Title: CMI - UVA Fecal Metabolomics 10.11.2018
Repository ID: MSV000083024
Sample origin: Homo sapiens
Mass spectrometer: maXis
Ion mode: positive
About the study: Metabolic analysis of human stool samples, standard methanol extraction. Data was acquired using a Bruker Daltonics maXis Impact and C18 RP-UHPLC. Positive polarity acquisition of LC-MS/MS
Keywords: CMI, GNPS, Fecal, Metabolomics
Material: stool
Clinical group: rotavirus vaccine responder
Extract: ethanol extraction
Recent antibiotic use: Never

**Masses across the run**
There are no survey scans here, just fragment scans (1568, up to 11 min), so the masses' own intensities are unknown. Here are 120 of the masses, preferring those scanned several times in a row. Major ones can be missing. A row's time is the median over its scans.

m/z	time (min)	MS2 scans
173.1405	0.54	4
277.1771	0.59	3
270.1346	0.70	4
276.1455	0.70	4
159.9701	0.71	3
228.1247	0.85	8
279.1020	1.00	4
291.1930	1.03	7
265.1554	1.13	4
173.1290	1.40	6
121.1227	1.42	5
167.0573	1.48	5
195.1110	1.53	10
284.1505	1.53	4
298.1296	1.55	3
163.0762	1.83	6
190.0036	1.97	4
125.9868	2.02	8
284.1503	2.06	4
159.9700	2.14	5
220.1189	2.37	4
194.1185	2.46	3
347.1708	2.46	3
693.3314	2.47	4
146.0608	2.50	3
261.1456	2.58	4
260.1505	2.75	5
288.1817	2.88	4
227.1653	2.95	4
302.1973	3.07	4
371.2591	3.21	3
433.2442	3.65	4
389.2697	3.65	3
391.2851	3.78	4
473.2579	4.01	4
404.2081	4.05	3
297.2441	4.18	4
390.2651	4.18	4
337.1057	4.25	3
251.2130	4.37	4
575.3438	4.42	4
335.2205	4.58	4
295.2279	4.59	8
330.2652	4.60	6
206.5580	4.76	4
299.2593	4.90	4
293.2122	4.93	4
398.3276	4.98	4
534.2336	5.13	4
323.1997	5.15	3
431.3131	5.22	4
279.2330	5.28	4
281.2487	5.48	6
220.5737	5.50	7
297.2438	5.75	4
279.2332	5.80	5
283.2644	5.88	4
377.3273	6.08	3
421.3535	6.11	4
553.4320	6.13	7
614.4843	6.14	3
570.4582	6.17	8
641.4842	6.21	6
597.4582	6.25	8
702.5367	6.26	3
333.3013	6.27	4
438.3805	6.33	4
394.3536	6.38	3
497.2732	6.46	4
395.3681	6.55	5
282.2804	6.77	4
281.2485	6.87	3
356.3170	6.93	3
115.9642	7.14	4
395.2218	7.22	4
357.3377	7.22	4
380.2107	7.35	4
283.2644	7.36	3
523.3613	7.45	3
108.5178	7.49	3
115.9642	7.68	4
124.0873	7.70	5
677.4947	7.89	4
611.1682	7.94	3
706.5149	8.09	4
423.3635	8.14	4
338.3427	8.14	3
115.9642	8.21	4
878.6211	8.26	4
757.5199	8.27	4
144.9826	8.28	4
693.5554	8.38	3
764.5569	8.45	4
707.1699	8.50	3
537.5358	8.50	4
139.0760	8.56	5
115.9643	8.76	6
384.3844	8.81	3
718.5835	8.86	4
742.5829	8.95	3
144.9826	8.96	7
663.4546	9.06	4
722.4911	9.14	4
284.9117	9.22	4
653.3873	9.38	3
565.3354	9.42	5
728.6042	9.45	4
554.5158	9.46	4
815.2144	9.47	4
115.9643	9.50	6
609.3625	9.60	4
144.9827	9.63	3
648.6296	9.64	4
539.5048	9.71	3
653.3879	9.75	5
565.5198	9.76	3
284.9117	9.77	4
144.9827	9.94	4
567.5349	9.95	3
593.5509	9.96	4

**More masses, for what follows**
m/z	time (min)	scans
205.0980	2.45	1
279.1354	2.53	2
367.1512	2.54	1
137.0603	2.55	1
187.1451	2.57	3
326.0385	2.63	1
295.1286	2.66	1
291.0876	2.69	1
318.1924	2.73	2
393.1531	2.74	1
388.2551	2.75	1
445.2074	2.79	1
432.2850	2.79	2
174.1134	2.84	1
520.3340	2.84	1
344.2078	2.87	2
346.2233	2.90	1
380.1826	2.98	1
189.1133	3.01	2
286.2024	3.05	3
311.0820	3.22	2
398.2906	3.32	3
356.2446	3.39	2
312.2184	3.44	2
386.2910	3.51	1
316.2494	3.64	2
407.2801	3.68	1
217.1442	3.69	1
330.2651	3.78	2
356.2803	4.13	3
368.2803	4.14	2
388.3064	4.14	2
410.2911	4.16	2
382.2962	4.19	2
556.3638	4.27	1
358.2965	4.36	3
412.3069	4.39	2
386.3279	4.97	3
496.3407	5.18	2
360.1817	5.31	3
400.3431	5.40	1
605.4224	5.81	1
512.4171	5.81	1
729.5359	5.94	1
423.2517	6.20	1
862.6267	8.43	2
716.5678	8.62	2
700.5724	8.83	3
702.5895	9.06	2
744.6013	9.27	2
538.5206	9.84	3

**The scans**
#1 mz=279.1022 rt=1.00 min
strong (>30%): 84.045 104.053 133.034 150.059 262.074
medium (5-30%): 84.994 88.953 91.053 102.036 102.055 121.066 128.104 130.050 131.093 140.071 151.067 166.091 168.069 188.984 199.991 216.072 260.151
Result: [M+H]+ of C10H18N2O5S, probably gamma-Glutamylmethionine, CSCCC(NC(=O)CCC(N)C(=O)O)C(=O)O. Likely class: Carboxylic acids and derivatives.
Peak formulas, by exact mass: 262.074 C10H16NO5S+ (loss of NH3); 168.069 C5H14NO3S+; 166.091 C6H16NO2S+; 150.059 C5H12NO2S+ (piece *NC(CCSC)C(=O)O); 140.071 C7H10NO2+; 130.050 C5H8NO3+ (piece *C(=O)CCC(N)C(=O)O); 121.066 C8H9O+; 104.053 C4H10NS+; 102.055 C4H8NO2+ (piece *CCC(N)C(=O)O); 84.045 C4H6NO+
Structure candidates for C10H18N2O5S [M+H]+, most likely first: gamma-Glutamylmethionine, CSCCC(NC(=O)CCC(N)C(=O)O)C(=O)O: 74%; something else: 26%

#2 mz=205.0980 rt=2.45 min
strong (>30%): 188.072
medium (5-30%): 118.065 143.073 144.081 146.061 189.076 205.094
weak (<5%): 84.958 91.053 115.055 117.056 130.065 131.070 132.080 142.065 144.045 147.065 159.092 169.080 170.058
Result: [M+H]+ of Tryptophan (C11H12N2O2); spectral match. NC(Cc1c[nH]c2ccccc12)C(=O)O Ambiguous: O=C(O)CNCc1c[nH]c2ccccc12 fits too. Class: Indoles and derivatives.
Peak formulas, by exact mass: 188.072 C11H10NO2+ (loss of NH3); 159.092 C10H11N2+ (loss of CH2O2); 146.061 C9H8NO+ (loss of C2H5NO); 144.081 C10H10N+ (loss of CH3NO2); 142.065 C10H8N+ (loss of CH5NO2); 130.065 C9H8N+ (loss of C2H5NO2); 118.065 C8H8N+ (loss of C3H5NO2); 115.055 C9H7+ (loss of C2H6N2O2)

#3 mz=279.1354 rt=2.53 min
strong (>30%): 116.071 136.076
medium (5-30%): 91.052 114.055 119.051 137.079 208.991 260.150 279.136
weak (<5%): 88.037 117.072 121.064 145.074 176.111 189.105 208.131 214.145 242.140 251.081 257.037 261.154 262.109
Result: Tentatively tyrosyl-proline, NC(Cc1ccc(O)cc1)C(=O)N1CCCC1C(=O)O or a related isomer (C14H18N2O4, [M+H]+). Likely class: Carboxylic acids and derivatives. This scan alone may not settle the call.
Peak formulas, by exact mass: 279.136 precursor; 136.076 C8H10NO+; 116.071 C5H10NO2+; 114.055 C5H8NO2+
Structure candidates for C14H18N2O4 [M+H]+, most likely first: tyrosyl-proline, NC(Cc1ccc(O)cc1)C(=O)N1CCCC1C(=O)O: 35%; something else: 65%

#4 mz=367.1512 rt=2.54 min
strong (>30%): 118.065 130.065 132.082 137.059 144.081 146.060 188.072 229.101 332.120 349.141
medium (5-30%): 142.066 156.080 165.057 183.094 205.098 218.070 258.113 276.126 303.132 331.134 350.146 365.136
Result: [M+H]+ of C17H22N2O7; probably 1-beta-D-Glucopyranosyl-L-tryptophan, NC(Cc1cn(C2OC(CO)C(O)C(O)C2O)c2ccccc12)C(=O)O or a near isomer.
Peak formulas, by exact mass: 349.141 C17H21N2O6+ (loss of H2O); 303.132 C13H21NO7+•; 258.113 C15H16NO3+; 218.070 C11H10N2O3+•; 205.098 C11H13N2O2+; 188.072 C11H10NO2+; 165.057 C12H7N+•; 146.060 C9H8NO+; 144.081 C10H10N+; 142.066 C10H8N+; 132.082 C9H10N+; 130.065 C9H8N+; 118.065 C8H8N+
Structure candidates for C17H22N2O7 [M+H]+, most likely first: 1-beta-D-Glucopyranosyl-L-tryptophan, NC(Cc1cn(C2OC(CO)C(O)C(O)C2O)c2ccccc12)C(=O)O: 11%; Tryptophan 2-C-mannoside, NC(Cc1c(C2OC(CO)C(O)C(O)C2O)[nH]c2ccccc12)C(=O)O: 11%; something else: 78%

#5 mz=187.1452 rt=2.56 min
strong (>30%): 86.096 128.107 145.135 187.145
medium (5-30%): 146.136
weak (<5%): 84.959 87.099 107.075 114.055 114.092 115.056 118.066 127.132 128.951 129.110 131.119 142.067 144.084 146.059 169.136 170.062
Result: Level 2: N-(5-acetamidopentyl)acetamide | C9H18N2O2 | [M+H]+ | CC(=O)NCCCCCNC(C)=O Regioisomers cannot be ruled out by MS2.
Peak formulas, by exact mass: 187.145 precursor; 145.135 C7H17N2O+ (loss of C2H2O); 131.119 C6H15N2O+ (loss of C3H4O); 128.107 C7H14NO+ (piece *CCCCCNC(C)=O); 114.092 C6H12NO+ (piece *CCCCNC(C)=O); 86.096 C5H12N+

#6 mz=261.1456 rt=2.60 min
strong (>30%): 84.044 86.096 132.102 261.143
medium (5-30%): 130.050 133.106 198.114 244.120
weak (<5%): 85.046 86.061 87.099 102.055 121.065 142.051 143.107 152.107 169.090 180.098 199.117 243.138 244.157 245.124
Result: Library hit: gamma-Glutamylleucine; C11H20N2O5; [M+H]+; CC(C)CC(NC(=O)CCC(N)C(=O)O)C(=O)O. Isomers are not excluded. Class: Carboxylic acids and derivatives.
Peak formulas, by exact mass: 261.143 precursor; 244.120 C11H18NO5+ (loss of NH3); 198.114 C10H16NO3+ (loss of CH5NO2); 152.107 C9H14NO+; 142.051 C6H8NO3+; 132.102 C6H14NO2+; 130.050 C5H8NO3+; 102.055 C4H8NO2+; 86.096 C5H12N+; 86.061 C4H8NO+; 84.044 C4H6NO+

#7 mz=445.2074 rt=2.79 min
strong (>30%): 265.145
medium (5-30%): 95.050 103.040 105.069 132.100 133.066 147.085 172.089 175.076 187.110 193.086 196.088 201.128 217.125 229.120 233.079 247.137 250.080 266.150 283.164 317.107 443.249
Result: Tentatively dihydrophaseic acid 4-O-glucoside, CC(C=CC1(O)C2(C)COC1(C)CC(OC1OC(CO)C(O)C(O)C1O)C2)=CC(=O)O or a related isomer (C21H32O10, [M+H]+). Likely class: Prenol lipids.
Peak formulas, by exact mass: 265.145 C15H21O4+; 201.128 C14H17O+; 193.086 C11H13O3+; 175.076 C11H11O2+; 133.066 C9H9O+; 95.050 C6H7O+

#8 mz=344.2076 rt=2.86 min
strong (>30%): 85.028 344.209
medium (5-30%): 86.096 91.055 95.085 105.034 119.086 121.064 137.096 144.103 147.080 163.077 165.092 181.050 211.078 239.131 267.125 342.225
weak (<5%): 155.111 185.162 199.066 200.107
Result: acylcarnitine; CAR 10:2;O2; C17H29NO6; [M+H]+. The places of the oxygens and of any double bond are not determined.
Peak formulas, by exact mass: 344.209 precursor; 267.125 C14H19O5+; 239.131 C16H17NO+•; 181.050 C9H9O4+; 165.092 C10H13O2+; 147.080 C10H11O+; 144.103 C7H14NO2+; 137.096 C9H13O+; 121.064 C8H9O+; 119.086 C9H11+; 105.034 C7H5O+; 95.085 C7H11+; 91.055 C7H7+; 85.028 C4H5O2+

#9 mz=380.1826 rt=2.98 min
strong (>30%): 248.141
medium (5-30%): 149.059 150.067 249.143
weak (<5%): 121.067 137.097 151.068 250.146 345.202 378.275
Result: [M+H]+ of C18H25N3O6, probably CCCCCC(=O)Cc1cnc2ccn(C3OC(CO)C(O)C3O)c(=O)n12. Likely class: Pyrimidine nucleosides.
Peak formulas, by exact mass: 248.141 C13H18N3O2+ (piece *n1ccc2ncc(CC(=O)CCCCC)n2c1=O); 150.067 C7H8N3O+
Structure candidates for C18H25N3O6 [M+H]+, most likely first: CCCCCC(=O)Cc1cnc2ccn(C3OC(CO)C(O)C3O)c(=O)n12: 76%; something else: 24%

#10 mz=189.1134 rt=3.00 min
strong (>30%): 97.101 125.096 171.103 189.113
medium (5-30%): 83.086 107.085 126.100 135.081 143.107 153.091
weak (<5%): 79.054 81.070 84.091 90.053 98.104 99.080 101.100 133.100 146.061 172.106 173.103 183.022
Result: Neutral formula C9H16O4 ([M+H]+); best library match Azelaic acid, SMILES O=C(O)CCCCCCCC(=O)O. No standard was run, so an isomer is possible.
Peak formulas, by exact mass: 189.113 precursor; 171.103 C9H15O3+ (loss of H2O); 153.091 C9H13O2+ (loss of 2 H2O); 143.107 C8H15O2+ (loss of CH2O2); 135.081 C9H11O+ (loss of 3 H2O); 125.096 C8H13O+ (loss of CH2O2 + H2O); 107.085 C8H11+; 97.101 C7H13+ (loss of C2H4O4); 83.086 C6H11+

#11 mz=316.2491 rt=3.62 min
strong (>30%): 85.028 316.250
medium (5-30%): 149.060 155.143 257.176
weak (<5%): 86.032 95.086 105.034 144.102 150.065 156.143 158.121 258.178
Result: Fragments are those of a acylcarnitine. Mass fits CAR 10:0, C17H33NO4, as [M+H]+.
Peak formulas, by exact mass: 316.250 precursor; 257.176 C14H25O4+ (loss of C3H9N); 155.143 C10H19O+; 149.060 C9H9O2+; 144.102 C7H14NO2+; 85.028 C4H5O2+

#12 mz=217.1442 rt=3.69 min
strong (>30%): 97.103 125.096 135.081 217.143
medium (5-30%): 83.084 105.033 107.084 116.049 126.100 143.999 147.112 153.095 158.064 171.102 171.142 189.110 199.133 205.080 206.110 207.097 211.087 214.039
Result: [M+H]+ of C11H20O4; best candidate, uncertain: azelaic acid monoethyl ester, CCOC(=O)CCCCCCCC(=O)O. This scan alone may not settle the call.
Peak formulas, by exact mass: 217.143 precursor; 199.133 C11H19O3+ (loss of H2O); 171.102 C9H15O3+ (loss of C2H6O); 135.081 C9H11O+; 125.096 C8H13O+ (loss of C3H8O3)
Structure candidates for C11H20O4 [M+H]+, most likely first: azelaic acid monoethyl ester, CCOC(=O)CCCCCCCC(=O)O: 65%; something else: 35%

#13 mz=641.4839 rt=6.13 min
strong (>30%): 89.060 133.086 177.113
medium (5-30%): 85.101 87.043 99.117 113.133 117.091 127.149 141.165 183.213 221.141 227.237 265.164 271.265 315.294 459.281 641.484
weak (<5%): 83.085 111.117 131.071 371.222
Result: Tentatively C13-Alcohol-10-ethoxylate, CCCCCCCCCCCCCOCCOCCOCCOCCOCCOCCOCCOCCOCCOCCO or a related isomer (C33H68O11, [M+H]+). Likely class: Organooxygen compounds.
Peak formulas, by exact mass: 641.484 precursor; 459.281 C20H43O11+; 271.265 C17H35O2+; 265.164 C12H25O6+; 227.237 C15H31O+; 177.113 C8H17O4+; 133.086 C6H13O3+; 131.071 C6H11O3+; 127.149 C9H19+; 117.091 C6H13O2+; 113.133 C8H17+; 99.117 C7H15+; 89.060 C4H9O2+; 85.101 C6H13+
Structure candidates for C33H68O11 [M+H]+, most likely first: C13-Alcohol-10-ethoxylate, CCCCCCCCCCCCCOCCOCCOCCOCCOCCOCCOCCOCCOCCOCCO: 34%; CC(C)CCCCCCCCCCOCCOCCOCCOCCOCCOCCOCCOCCOCCOCCO: 3%; something else: 63%

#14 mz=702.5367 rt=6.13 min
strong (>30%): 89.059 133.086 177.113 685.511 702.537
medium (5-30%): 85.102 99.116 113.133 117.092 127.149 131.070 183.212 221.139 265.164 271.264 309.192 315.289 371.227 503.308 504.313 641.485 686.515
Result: Tentatively CCCCCCCCCCCCCOCCOCCOCCOCCOCCOCCOCCOCCOCCOCCOCCO or a related isomer (C35H72O12, [M+NH4]+). Likely class: Organooxygen compounds.
Peak formulas, by exact mass: 702.537 precursor; 685.511 C35H73O12+ (loss of NH3); 641.485 C33H69O11+ (loss of C2H7NO); 503.308 C22H47O12+; 371.227 C16H35O9+; 315.289 C19H39O3+; 309.192 C14H29O7+; 271.264 C17H35O2+; 221.139 C10H21O5+; 183.212 C13H27+; 177.113 C8H17O4+; 133.086 C6H13O3+; 131.070 C6H11O3+; 127.149 C9H19+; 117.092 C6H13O2+; 113.133 C8H17+; 99.116 C7H15+; 89.059 C4H9O2+; 85.102 C6H13+
Structure candidates for C35H72O12 [M+NH4]+, most likely first: CCCCCCCCCCCCCOCCOCCOCCOCCOCCOCCOCCOCCOCCOCCOCCO: 41%; CC(C)CCCCCCCCCCOCCOCCOCCOCCOCCOCCOCCOCCOCCOCCOCCO: 7%; something else: 52%

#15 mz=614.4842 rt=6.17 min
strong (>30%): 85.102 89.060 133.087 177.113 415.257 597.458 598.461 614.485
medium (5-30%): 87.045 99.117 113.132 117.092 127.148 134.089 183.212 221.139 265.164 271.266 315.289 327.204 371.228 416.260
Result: Tentatively CCCCCCCCCCCCCOCCOCCOCCOCCOCCOCCOCCOCCOCCO or a related isomer (C31H64O10, [M+NH4]+). Likely class: Organooxygen compounds.
Peak formulas, by exact mass: 614.485 precursor; 597.458 C31H65O10+ (loss of NH3); 415.257 C18H39O10+; 371.228 C16H35O9+; 327.204 C14H31O8+; 315.289 C19H39O3+; 265.164 C12H25O6+; 221.139 C10H21O5+; 183.212 C13H27+; 177.113 C8H17O4+; 133.087 C6H13O3+; 127.148 C9H19+; 117.092 C6H13O2+; 113.132 C8H17+; 99.117 C7H15+; 89.060 C4H9O2+; 87.045 C4H7O2+; 85.102 C6H13+
Structure candidates for C31H64O10 [M+NH4]+, most likely first: CCCCCCCCCCCCCOCCOCCOCCOCCOCCOCCOCCOCCOCCO: 37%; CC(C)CCCCCCCCCCOCCOCCOCCOCCOCCOCCOCCOCCOCCO: 6%; CCCCCCCCCCC(C)COCCOCCOCCOCCOCCOCCOCCOCCOCCO: 4%; something else: 53%

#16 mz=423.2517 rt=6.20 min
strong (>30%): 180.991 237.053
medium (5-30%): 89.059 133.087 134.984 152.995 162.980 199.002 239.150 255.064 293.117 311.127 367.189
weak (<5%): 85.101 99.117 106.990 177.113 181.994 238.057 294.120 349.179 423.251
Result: [M+H]+ of C20H39O7P, probably dibutyl 2-dibutoxyphosphorylbutanedioate, CCCCOC(=O)CC(C(=O)OCCCC)P(=O)(OCCCC)OCCCC.
Peak formulas, by exact mass: 423.251 precursor; 367.189 C16H32O7P+ (loss of C4H8); 311.127 C12H24O7P+; 293.117 C12H22O6P+; 255.064 C8H16O7P+; 237.053 C8H14O6P+; 199.002 C4H8O7P+; 180.991 C4H6O6P+; 162.980 C4H4O5P+; 152.995 C3H6O5P+; 134.984 C3H4O4P+; 133.087 C6H13O3+; 89.059 C4H9O2+
Structure candidates for C20H39O7P [M+H]+, most likely first: dibutyl 2-dibutoxyphosphorylbutanedioate, CCCCOC(=O)CC(C(=O)OCCCC)P(=O)(OCCCC)OCCCC: 76%; something else: 24%

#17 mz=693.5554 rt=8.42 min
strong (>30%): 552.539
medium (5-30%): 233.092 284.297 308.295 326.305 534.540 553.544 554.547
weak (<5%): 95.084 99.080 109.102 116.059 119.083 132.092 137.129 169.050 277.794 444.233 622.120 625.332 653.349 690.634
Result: A weak lead: PE-Cer 35:0;O3, C37H77N2O7P, [M+H]+. This scan alone may not settle the call.
Peak formulas, by exact mass: 552.539 C35H70NO3+; 326.305 C20H40NO2+; 308.295 C20H38NO+; 284.297 C18H38NO+; 169.050 C8H9O4+; 109.102 C8H13+

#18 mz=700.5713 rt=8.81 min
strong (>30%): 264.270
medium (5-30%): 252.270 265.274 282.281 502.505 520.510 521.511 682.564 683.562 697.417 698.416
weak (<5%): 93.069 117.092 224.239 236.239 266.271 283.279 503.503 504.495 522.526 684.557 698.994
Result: Level 3: HexCer 18:1;O2/16:0 | C40H77NO8 | [M+H]+. Double-bond positions are not determined.
Peak formulas, by exact mass: 682.564 C40H76NO7+ (loss of H2O); 520.510 C34H66NO2+; 282.281 C18H36NO+; 264.270 C18H34N+; 252.270 C17H34N+; 236.239 C16H30N+

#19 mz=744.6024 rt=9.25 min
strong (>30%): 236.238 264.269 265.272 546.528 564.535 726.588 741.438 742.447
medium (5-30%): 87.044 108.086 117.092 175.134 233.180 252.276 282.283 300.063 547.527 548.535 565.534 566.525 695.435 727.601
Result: [M+H]+ of HexCer 36:1;O3, C42H81NO9.
Peak formulas, by exact mass: 726.588 C42H80NO8+ (loss of H2O); 565.534 C40H69O+; 564.535 C36H70NO3+; 547.527 C40H67+; 546.528 C36H68NO2+; 264.269 C18H34N+; 236.238 C16H30N+; 175.134 C9H19O3+; 117.092 C6H13O2+; 87.044 C4H7O2+

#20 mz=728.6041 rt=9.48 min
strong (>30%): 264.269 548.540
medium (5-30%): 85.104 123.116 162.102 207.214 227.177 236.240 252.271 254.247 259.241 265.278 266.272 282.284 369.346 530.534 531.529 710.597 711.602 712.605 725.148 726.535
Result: Level 3: HexCer 18:1;O2/18:0 | C42H81NO8 | [M+H]+. Double-bond positions are not determined.
Peak formulas, by exact mass: 710.597 C42H80NO7+ (loss of H2O); 548.540 C36H70NO2+; 530.534 C36H68NO+; 264.269 C18H34N+; 252.271 C17H34N+

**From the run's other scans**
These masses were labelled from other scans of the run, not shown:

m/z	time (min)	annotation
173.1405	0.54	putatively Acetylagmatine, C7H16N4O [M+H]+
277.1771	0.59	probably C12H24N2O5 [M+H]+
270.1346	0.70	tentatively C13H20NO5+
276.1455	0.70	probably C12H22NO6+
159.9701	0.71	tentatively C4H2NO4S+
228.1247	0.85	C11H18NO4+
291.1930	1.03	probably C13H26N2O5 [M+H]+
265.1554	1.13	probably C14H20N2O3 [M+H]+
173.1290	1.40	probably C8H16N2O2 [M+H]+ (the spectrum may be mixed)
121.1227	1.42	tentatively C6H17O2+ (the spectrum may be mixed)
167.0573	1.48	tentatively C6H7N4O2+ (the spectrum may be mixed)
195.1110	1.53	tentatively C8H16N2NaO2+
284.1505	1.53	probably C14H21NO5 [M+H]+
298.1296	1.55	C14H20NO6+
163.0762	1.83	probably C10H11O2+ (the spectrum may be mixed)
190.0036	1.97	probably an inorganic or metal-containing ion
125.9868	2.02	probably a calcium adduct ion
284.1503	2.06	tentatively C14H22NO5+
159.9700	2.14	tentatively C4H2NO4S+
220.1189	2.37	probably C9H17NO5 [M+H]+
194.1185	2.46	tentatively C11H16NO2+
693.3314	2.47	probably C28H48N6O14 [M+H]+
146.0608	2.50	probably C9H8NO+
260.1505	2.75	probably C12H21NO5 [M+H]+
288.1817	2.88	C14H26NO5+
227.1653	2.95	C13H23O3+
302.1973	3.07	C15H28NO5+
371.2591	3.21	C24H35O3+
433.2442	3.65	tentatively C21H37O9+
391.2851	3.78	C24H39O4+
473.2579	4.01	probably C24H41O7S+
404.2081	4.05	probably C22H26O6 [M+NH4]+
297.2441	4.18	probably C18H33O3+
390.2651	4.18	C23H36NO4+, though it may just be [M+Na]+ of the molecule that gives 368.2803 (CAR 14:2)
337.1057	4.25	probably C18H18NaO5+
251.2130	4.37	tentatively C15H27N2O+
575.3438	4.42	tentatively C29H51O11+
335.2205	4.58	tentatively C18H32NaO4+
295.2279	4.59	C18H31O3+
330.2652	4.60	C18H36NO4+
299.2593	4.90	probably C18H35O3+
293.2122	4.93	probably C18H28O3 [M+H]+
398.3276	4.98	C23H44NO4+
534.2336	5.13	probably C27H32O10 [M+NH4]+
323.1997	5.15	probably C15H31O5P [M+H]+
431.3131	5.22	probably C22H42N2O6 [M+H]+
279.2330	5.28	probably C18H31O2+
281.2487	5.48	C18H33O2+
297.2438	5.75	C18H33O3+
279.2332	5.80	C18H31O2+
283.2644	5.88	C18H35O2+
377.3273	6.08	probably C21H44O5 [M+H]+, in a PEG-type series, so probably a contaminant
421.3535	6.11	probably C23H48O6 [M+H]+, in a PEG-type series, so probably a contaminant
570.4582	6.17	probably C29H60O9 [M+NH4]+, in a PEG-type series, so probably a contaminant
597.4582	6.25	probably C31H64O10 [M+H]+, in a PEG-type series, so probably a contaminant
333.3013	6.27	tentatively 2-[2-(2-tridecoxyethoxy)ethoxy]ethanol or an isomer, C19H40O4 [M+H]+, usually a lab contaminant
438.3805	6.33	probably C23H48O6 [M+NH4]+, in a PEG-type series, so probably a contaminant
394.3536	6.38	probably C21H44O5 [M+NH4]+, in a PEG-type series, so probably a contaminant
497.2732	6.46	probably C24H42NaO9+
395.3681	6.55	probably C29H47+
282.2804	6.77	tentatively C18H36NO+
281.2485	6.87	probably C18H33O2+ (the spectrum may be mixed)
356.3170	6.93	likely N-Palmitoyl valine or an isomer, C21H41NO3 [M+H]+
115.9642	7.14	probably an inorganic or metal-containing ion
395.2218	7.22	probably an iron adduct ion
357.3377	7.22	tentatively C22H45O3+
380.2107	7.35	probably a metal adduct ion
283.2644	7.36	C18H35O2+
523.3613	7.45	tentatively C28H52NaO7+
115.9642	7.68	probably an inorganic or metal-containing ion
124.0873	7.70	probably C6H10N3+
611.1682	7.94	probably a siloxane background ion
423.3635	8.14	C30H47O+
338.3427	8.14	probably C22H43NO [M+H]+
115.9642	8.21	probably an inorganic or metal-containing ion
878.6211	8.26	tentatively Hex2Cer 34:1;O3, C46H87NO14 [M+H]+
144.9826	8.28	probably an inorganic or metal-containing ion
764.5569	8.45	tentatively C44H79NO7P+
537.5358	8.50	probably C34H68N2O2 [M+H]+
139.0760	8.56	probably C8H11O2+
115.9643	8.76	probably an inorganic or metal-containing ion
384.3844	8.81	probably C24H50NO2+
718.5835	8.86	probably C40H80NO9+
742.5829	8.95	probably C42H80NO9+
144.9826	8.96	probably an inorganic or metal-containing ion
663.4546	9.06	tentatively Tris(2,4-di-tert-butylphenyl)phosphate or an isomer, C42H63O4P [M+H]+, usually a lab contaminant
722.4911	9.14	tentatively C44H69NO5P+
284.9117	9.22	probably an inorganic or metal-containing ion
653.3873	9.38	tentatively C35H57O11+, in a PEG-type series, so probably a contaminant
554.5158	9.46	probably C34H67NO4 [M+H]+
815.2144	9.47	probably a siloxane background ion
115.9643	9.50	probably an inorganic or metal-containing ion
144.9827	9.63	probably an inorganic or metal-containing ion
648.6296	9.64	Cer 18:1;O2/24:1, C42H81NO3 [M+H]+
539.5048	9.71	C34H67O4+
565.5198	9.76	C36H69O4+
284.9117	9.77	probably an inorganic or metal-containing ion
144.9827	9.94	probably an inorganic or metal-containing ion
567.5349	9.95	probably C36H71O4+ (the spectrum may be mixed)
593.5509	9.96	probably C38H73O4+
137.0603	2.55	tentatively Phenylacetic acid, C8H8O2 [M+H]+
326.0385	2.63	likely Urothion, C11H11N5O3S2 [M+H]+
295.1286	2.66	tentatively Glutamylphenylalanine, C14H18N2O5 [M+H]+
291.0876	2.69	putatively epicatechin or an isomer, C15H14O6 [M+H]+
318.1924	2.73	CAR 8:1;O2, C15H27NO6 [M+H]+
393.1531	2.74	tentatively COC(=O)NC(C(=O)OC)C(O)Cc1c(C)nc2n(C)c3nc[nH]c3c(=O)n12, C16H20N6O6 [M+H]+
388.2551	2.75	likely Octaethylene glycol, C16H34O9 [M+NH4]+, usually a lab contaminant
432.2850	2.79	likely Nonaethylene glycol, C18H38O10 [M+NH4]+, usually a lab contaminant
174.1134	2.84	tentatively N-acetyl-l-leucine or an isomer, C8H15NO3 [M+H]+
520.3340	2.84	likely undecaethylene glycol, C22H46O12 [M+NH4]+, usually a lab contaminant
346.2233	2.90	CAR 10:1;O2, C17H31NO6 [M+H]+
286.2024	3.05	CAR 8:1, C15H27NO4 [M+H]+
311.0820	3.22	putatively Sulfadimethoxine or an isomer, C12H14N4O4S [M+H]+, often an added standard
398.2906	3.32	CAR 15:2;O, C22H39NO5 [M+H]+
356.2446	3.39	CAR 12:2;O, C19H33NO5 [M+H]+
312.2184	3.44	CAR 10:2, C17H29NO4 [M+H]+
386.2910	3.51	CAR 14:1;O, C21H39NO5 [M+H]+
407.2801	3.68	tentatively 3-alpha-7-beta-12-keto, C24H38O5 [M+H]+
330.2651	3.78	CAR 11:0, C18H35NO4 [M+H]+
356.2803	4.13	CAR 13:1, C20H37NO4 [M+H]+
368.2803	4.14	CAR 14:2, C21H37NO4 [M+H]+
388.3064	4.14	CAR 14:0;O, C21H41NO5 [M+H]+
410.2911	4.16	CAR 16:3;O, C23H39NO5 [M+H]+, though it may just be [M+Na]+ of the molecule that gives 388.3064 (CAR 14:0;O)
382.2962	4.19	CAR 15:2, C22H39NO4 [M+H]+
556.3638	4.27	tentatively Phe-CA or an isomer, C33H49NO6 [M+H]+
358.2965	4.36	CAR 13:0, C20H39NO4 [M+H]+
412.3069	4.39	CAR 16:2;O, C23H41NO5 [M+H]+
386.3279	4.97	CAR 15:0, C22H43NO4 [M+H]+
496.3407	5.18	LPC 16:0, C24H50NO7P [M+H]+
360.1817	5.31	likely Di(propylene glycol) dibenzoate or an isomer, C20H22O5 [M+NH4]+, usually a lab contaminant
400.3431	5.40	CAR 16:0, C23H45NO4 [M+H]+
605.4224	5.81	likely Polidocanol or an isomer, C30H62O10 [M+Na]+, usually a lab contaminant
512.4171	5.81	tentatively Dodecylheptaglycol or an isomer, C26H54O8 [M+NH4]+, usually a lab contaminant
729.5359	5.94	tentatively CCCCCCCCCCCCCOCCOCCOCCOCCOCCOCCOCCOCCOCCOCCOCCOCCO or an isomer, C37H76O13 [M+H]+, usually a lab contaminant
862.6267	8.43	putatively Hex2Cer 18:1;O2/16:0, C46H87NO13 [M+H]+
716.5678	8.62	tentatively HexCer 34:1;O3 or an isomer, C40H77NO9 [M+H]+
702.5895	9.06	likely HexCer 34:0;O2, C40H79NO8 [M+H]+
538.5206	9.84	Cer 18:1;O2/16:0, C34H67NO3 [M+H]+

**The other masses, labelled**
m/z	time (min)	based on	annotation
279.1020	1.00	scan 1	likely gamma-Glutamylmethionine, C10H18N2O5S [M+H]+
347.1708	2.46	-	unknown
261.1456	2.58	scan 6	putatively gamma-Glutamylleucine or an isomer, C11H20N2O5 [M+H]+
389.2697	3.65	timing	probably [M+H-H2O]+ of the molecule that gives 407.2801 (tentatively 3-alpha-7-beta-12-keto)
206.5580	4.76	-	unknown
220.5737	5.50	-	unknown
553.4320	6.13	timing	probably [M+H]+ of the molecule that gives 570.4582 (C29H60O9), in a PEG-type series, so probably a contaminant
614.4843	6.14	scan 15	tentatively CCCCCCCCCCCCCOCCOCCOCCOCCOCCOCCOCCOCCOCCO or an isomer, C31H64O10 [M+NH4]+, usually a lab contaminant
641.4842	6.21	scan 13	tentatively C13-Alcohol-10-ethoxylate or an isomer, C33H68O11 [M+H]+, usually a lab contaminant
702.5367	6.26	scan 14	tentatively CCCCCCCCCCCCCOCCOCCOCCOCCOCCOCCOCCOCCOCCOCCOCCO or an isomer, C35H72O12 [M+NH4]+, usually a lab contaminant
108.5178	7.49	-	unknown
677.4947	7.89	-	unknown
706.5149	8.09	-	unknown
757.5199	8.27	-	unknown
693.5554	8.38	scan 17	tentatively PE-Cer 35:0;O3, C37H77N2O7P [M+H]+
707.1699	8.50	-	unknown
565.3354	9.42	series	likely an ethoxylated polymer, one of a series 44.026 Da apart in neutral mass
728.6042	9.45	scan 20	HexCer 18:1;O2/18:0, C42H81NO8 [M+H]+
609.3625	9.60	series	likely an ethoxylated polymer, one of a series 44.026 Da apart in neutral mass
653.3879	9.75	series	likely an ethoxylated polymer, one of a series 44.026 Da apart in neutral mass
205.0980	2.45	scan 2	putatively Tryptophan or an isomer, C11H12N2O2 [M+H]+
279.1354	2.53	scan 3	tentatively tyrosyl-proline or an isomer, C14H18N2O4 [M+H]+
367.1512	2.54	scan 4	likely 1-beta-D-Glucopyranosyl-L-tryptophan or an isomer, C17H22N2O7 [M+H]+
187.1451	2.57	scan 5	putatively N-(5-acetamidopentyl)acetamide, C9H18N2O2 [M+H]+
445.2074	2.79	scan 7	tentatively dihydrophaseic acid 4-O-glucoside or an isomer, C21H32O10 [M+H]+
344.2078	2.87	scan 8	CAR 10:2;O2, C17H29NO6 [M+H]+
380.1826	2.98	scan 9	likely CCCCCC(=O)Cc1cnc2ccn(C3OC(CO)C(O)C3O)c(=O)n12, C18H25N3O6 [M+H]+
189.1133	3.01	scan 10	putatively Azelaic acid, C9H16O4 [M+H]+
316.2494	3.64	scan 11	CAR 10:0, C17H33NO4 [M+H]+
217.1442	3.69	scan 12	tentatively azelaic acid monoethyl ester, C11H20O4 [M+H]+
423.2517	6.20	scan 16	likely dibutyl 2-dibutoxyphosphorylbutanedioate, C20H39O7P [M+H]+, usually a lab contaminant
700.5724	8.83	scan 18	HexCer 18:1;O2/16:0, C40H77NO8 [M+H]+
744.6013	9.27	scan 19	HexCer 36:1;O3, C42H81NO9 [M+H]+

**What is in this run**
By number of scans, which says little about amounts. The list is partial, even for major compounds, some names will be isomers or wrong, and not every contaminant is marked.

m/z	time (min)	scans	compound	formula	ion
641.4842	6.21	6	tentatively C13-Alcohol-10-ethoxylate or an isomer, usually a lab contaminant	C33H68O11	[M+H]+
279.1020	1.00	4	likely gamma-Glutamylmethionine	C10H18N2O5S	[M+H]+
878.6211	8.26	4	tentatively Hex2Cer 34:1;O3	C46H87NO14	[M+H]+
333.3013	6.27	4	tentatively 2-[2-(2-tridecoxyethoxy)ethoxy]ethanol or an isomer, usually a lab contaminant	C19H40O4	[M+H]+
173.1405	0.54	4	putatively Acetylagmatine	C7H16N4O	[M+H]+
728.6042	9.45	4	HexCer 18:1;O2/18:0	C42H81NO8	[M+H]+
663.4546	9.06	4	tentatively Tris(2,4-di-tert-butylphenyl)phosphate or an isomer, usually a lab contaminant	C42H63O4P	[M+H]+
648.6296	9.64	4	Cer 18:1;O2/24:1	C42H81NO3	[M+H]+
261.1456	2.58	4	putatively gamma-Glutamylleucine or an isomer	C11H20N2O5	[M+H]+
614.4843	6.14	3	tentatively CCCCCCCCCCCCCOCCOCCOCCOCCOCCOCCOCCOCCOCCO or an isomer, usually a lab contaminant	C31H64O10	[M+NH4]+
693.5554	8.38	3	tentatively PE-Cer 35:0;O3	C37H77N2O7P	[M+H]+
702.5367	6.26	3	tentatively CCCCCCCCCCCCCOCCOCCOCCOCCOCCOCCOCCOCCOCCOCCOCCO or an isomer, usually a lab contaminant	C35H72O12	[M+NH4]+
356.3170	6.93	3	likely N-Palmitoyl valine or an isomer	C21H41NO3	[M+H]+
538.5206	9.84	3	Cer 18:1;O2/16:0	C34H67NO3	[M+H]+
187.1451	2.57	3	putatively N-(5-acetamidopentyl)acetamide	C9H18N2O2	[M+H]+
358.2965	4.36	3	CAR 13:0	C20H39NO4	[M+H]+
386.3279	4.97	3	CAR 15:0	C22H43NO4	[M+H]+
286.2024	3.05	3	CAR 8:1	C15H27NO4	[M+H]+
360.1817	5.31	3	likely Di(propylene glycol) dibenzoate or an isomer, usually a lab contaminant	C20H22O5	[M+NH4]+
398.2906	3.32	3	CAR 15:2;O	C22H39NO5	[M+H]+
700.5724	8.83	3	HexCer 18:1;O2/16:0	C40H77NO8	[M+H]+
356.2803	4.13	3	CAR 13:1	C20H37NO4	[M+H]+
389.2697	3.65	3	tentatively 3-alpha-7-beta-12-keto	C24H38O5	probably [M+H-H2O]+
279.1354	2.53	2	tentatively tyrosyl-proline or an isomer	C14H18N2O4	[M+H]+
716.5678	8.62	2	tentatively HexCer 34:1;O3 or an isomer	C40H77NO9	[M+H]+
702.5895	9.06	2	likely HexCer 34:0;O2	C40H79NO8	[M+H]+
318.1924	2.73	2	CAR 8:1;O2	C15H27NO6	[M+H]+
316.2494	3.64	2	CAR 10:0	C17H33NO4	[M+H]+
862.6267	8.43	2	putatively Hex2Cer 18:1;O2/16:0	C46H87NO13	[M+H]+
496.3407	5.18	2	LPC 16:0	C24H50NO7P	[M+H]+
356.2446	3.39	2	CAR 12:2;O	C19H33NO5	[M+H]+
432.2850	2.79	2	likely Nonaethylene glycol, usually a lab contaminant	C18H38O10	[M+NH4]+
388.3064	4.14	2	CAR 14:0;O	C21H41NO5	[M+H]+
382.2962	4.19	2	CAR 15:2	C22H39NO4	[M+H]+
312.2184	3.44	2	CAR 10:2	C17H29NO4	[M+H]+
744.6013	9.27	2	HexCer 36:1;O3	C42H81NO9	[M+H]+
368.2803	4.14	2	CAR 14:2	C21H37NO4	[M+H]+
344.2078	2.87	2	CAR 10:2;O2	C17H29NO6	[M+H]+
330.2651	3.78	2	CAR 11:0	C18H35NO4	[M+H]+
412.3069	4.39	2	CAR 16:2;O	C23H41NO5	[M+H]+
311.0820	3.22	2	putatively Sulfadimethoxine or an isomer, often an added standard	C12H14N4O4S	[M+H]+
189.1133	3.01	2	putatively Azelaic acid	C9H16O4	[M+H]+
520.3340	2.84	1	likely undecaethylene glycol, usually a lab contaminant	C22H46O12	[M+NH4]+
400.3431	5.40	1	CAR 16:0	C23H45NO4	[M+H]+
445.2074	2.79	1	tentatively dihydrophaseic acid 4-O-glucoside or an isomer	C21H32O10	[M+H]+
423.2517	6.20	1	likely dibutyl 2-dibutoxyphosphorylbutanedioate, usually a lab contaminant	C20H39O7P	[M+H]+
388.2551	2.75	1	likely Octaethylene glycol, usually a lab contaminant	C16H34O9	[M+NH4]+
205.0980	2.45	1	putatively Tryptophan or an isomer	C11H12N2O2	[M+H]+
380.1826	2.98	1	likely CCCCCC(=O)Cc1cnc2ccn(C3OC(CO)C(O)C3O)c(=O)n12	C18H25N3O6	[M+H]+
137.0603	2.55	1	tentatively Phenylacetic acid	C8H8O2	[M+H]+
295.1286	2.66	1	tentatively Glutamylphenylalanine	C14H18N2O5	[M+H]+
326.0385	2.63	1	likely Urothion	C11H11N5O3S2	[M+H]+
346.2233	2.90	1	CAR 10:1;O2	C17H31NO6	[M+H]+
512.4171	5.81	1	tentatively Dodecylheptaglycol or an isomer, usually a lab contaminant	C26H54O8	[M+NH4]+
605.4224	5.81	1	likely Polidocanol or an isomer, usually a lab contaminant	C30H62O10	[M+Na]+
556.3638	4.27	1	tentatively Phe-CA or an isomer	C33H49NO6	[M+H]+
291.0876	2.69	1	putatively epicatechin or an isomer	C15H14O6	[M+H]+
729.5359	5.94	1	tentatively CCCCCCCCCCCCCOCCOCCOCCOCCOCCOCCOCCOCCOCCOCCOCCOCCO or an isomer, usually a lab contaminant	C37H76O13	[M+H]+
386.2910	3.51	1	CAR 14:1;O	C21H39NO5	[M+H]+
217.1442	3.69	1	tentatively azelaic acid monoethyl ester	C11H20O4	[M+H]+
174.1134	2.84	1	tentatively N-acetyl-l-leucine or an isomer	C8H15NO3	[M+H]+
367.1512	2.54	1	likely 1-beta-D-Glucopyranosyl-L-tryptophan or an isomer	C17H22N2O7	[M+H]+
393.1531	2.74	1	tentatively COC(=O)NC(C(=O)OC)C(O)Cc1c(C)nc2n(C)c3nc[nH]c3c(=O)n12	C16H20N6O6	[M+H]+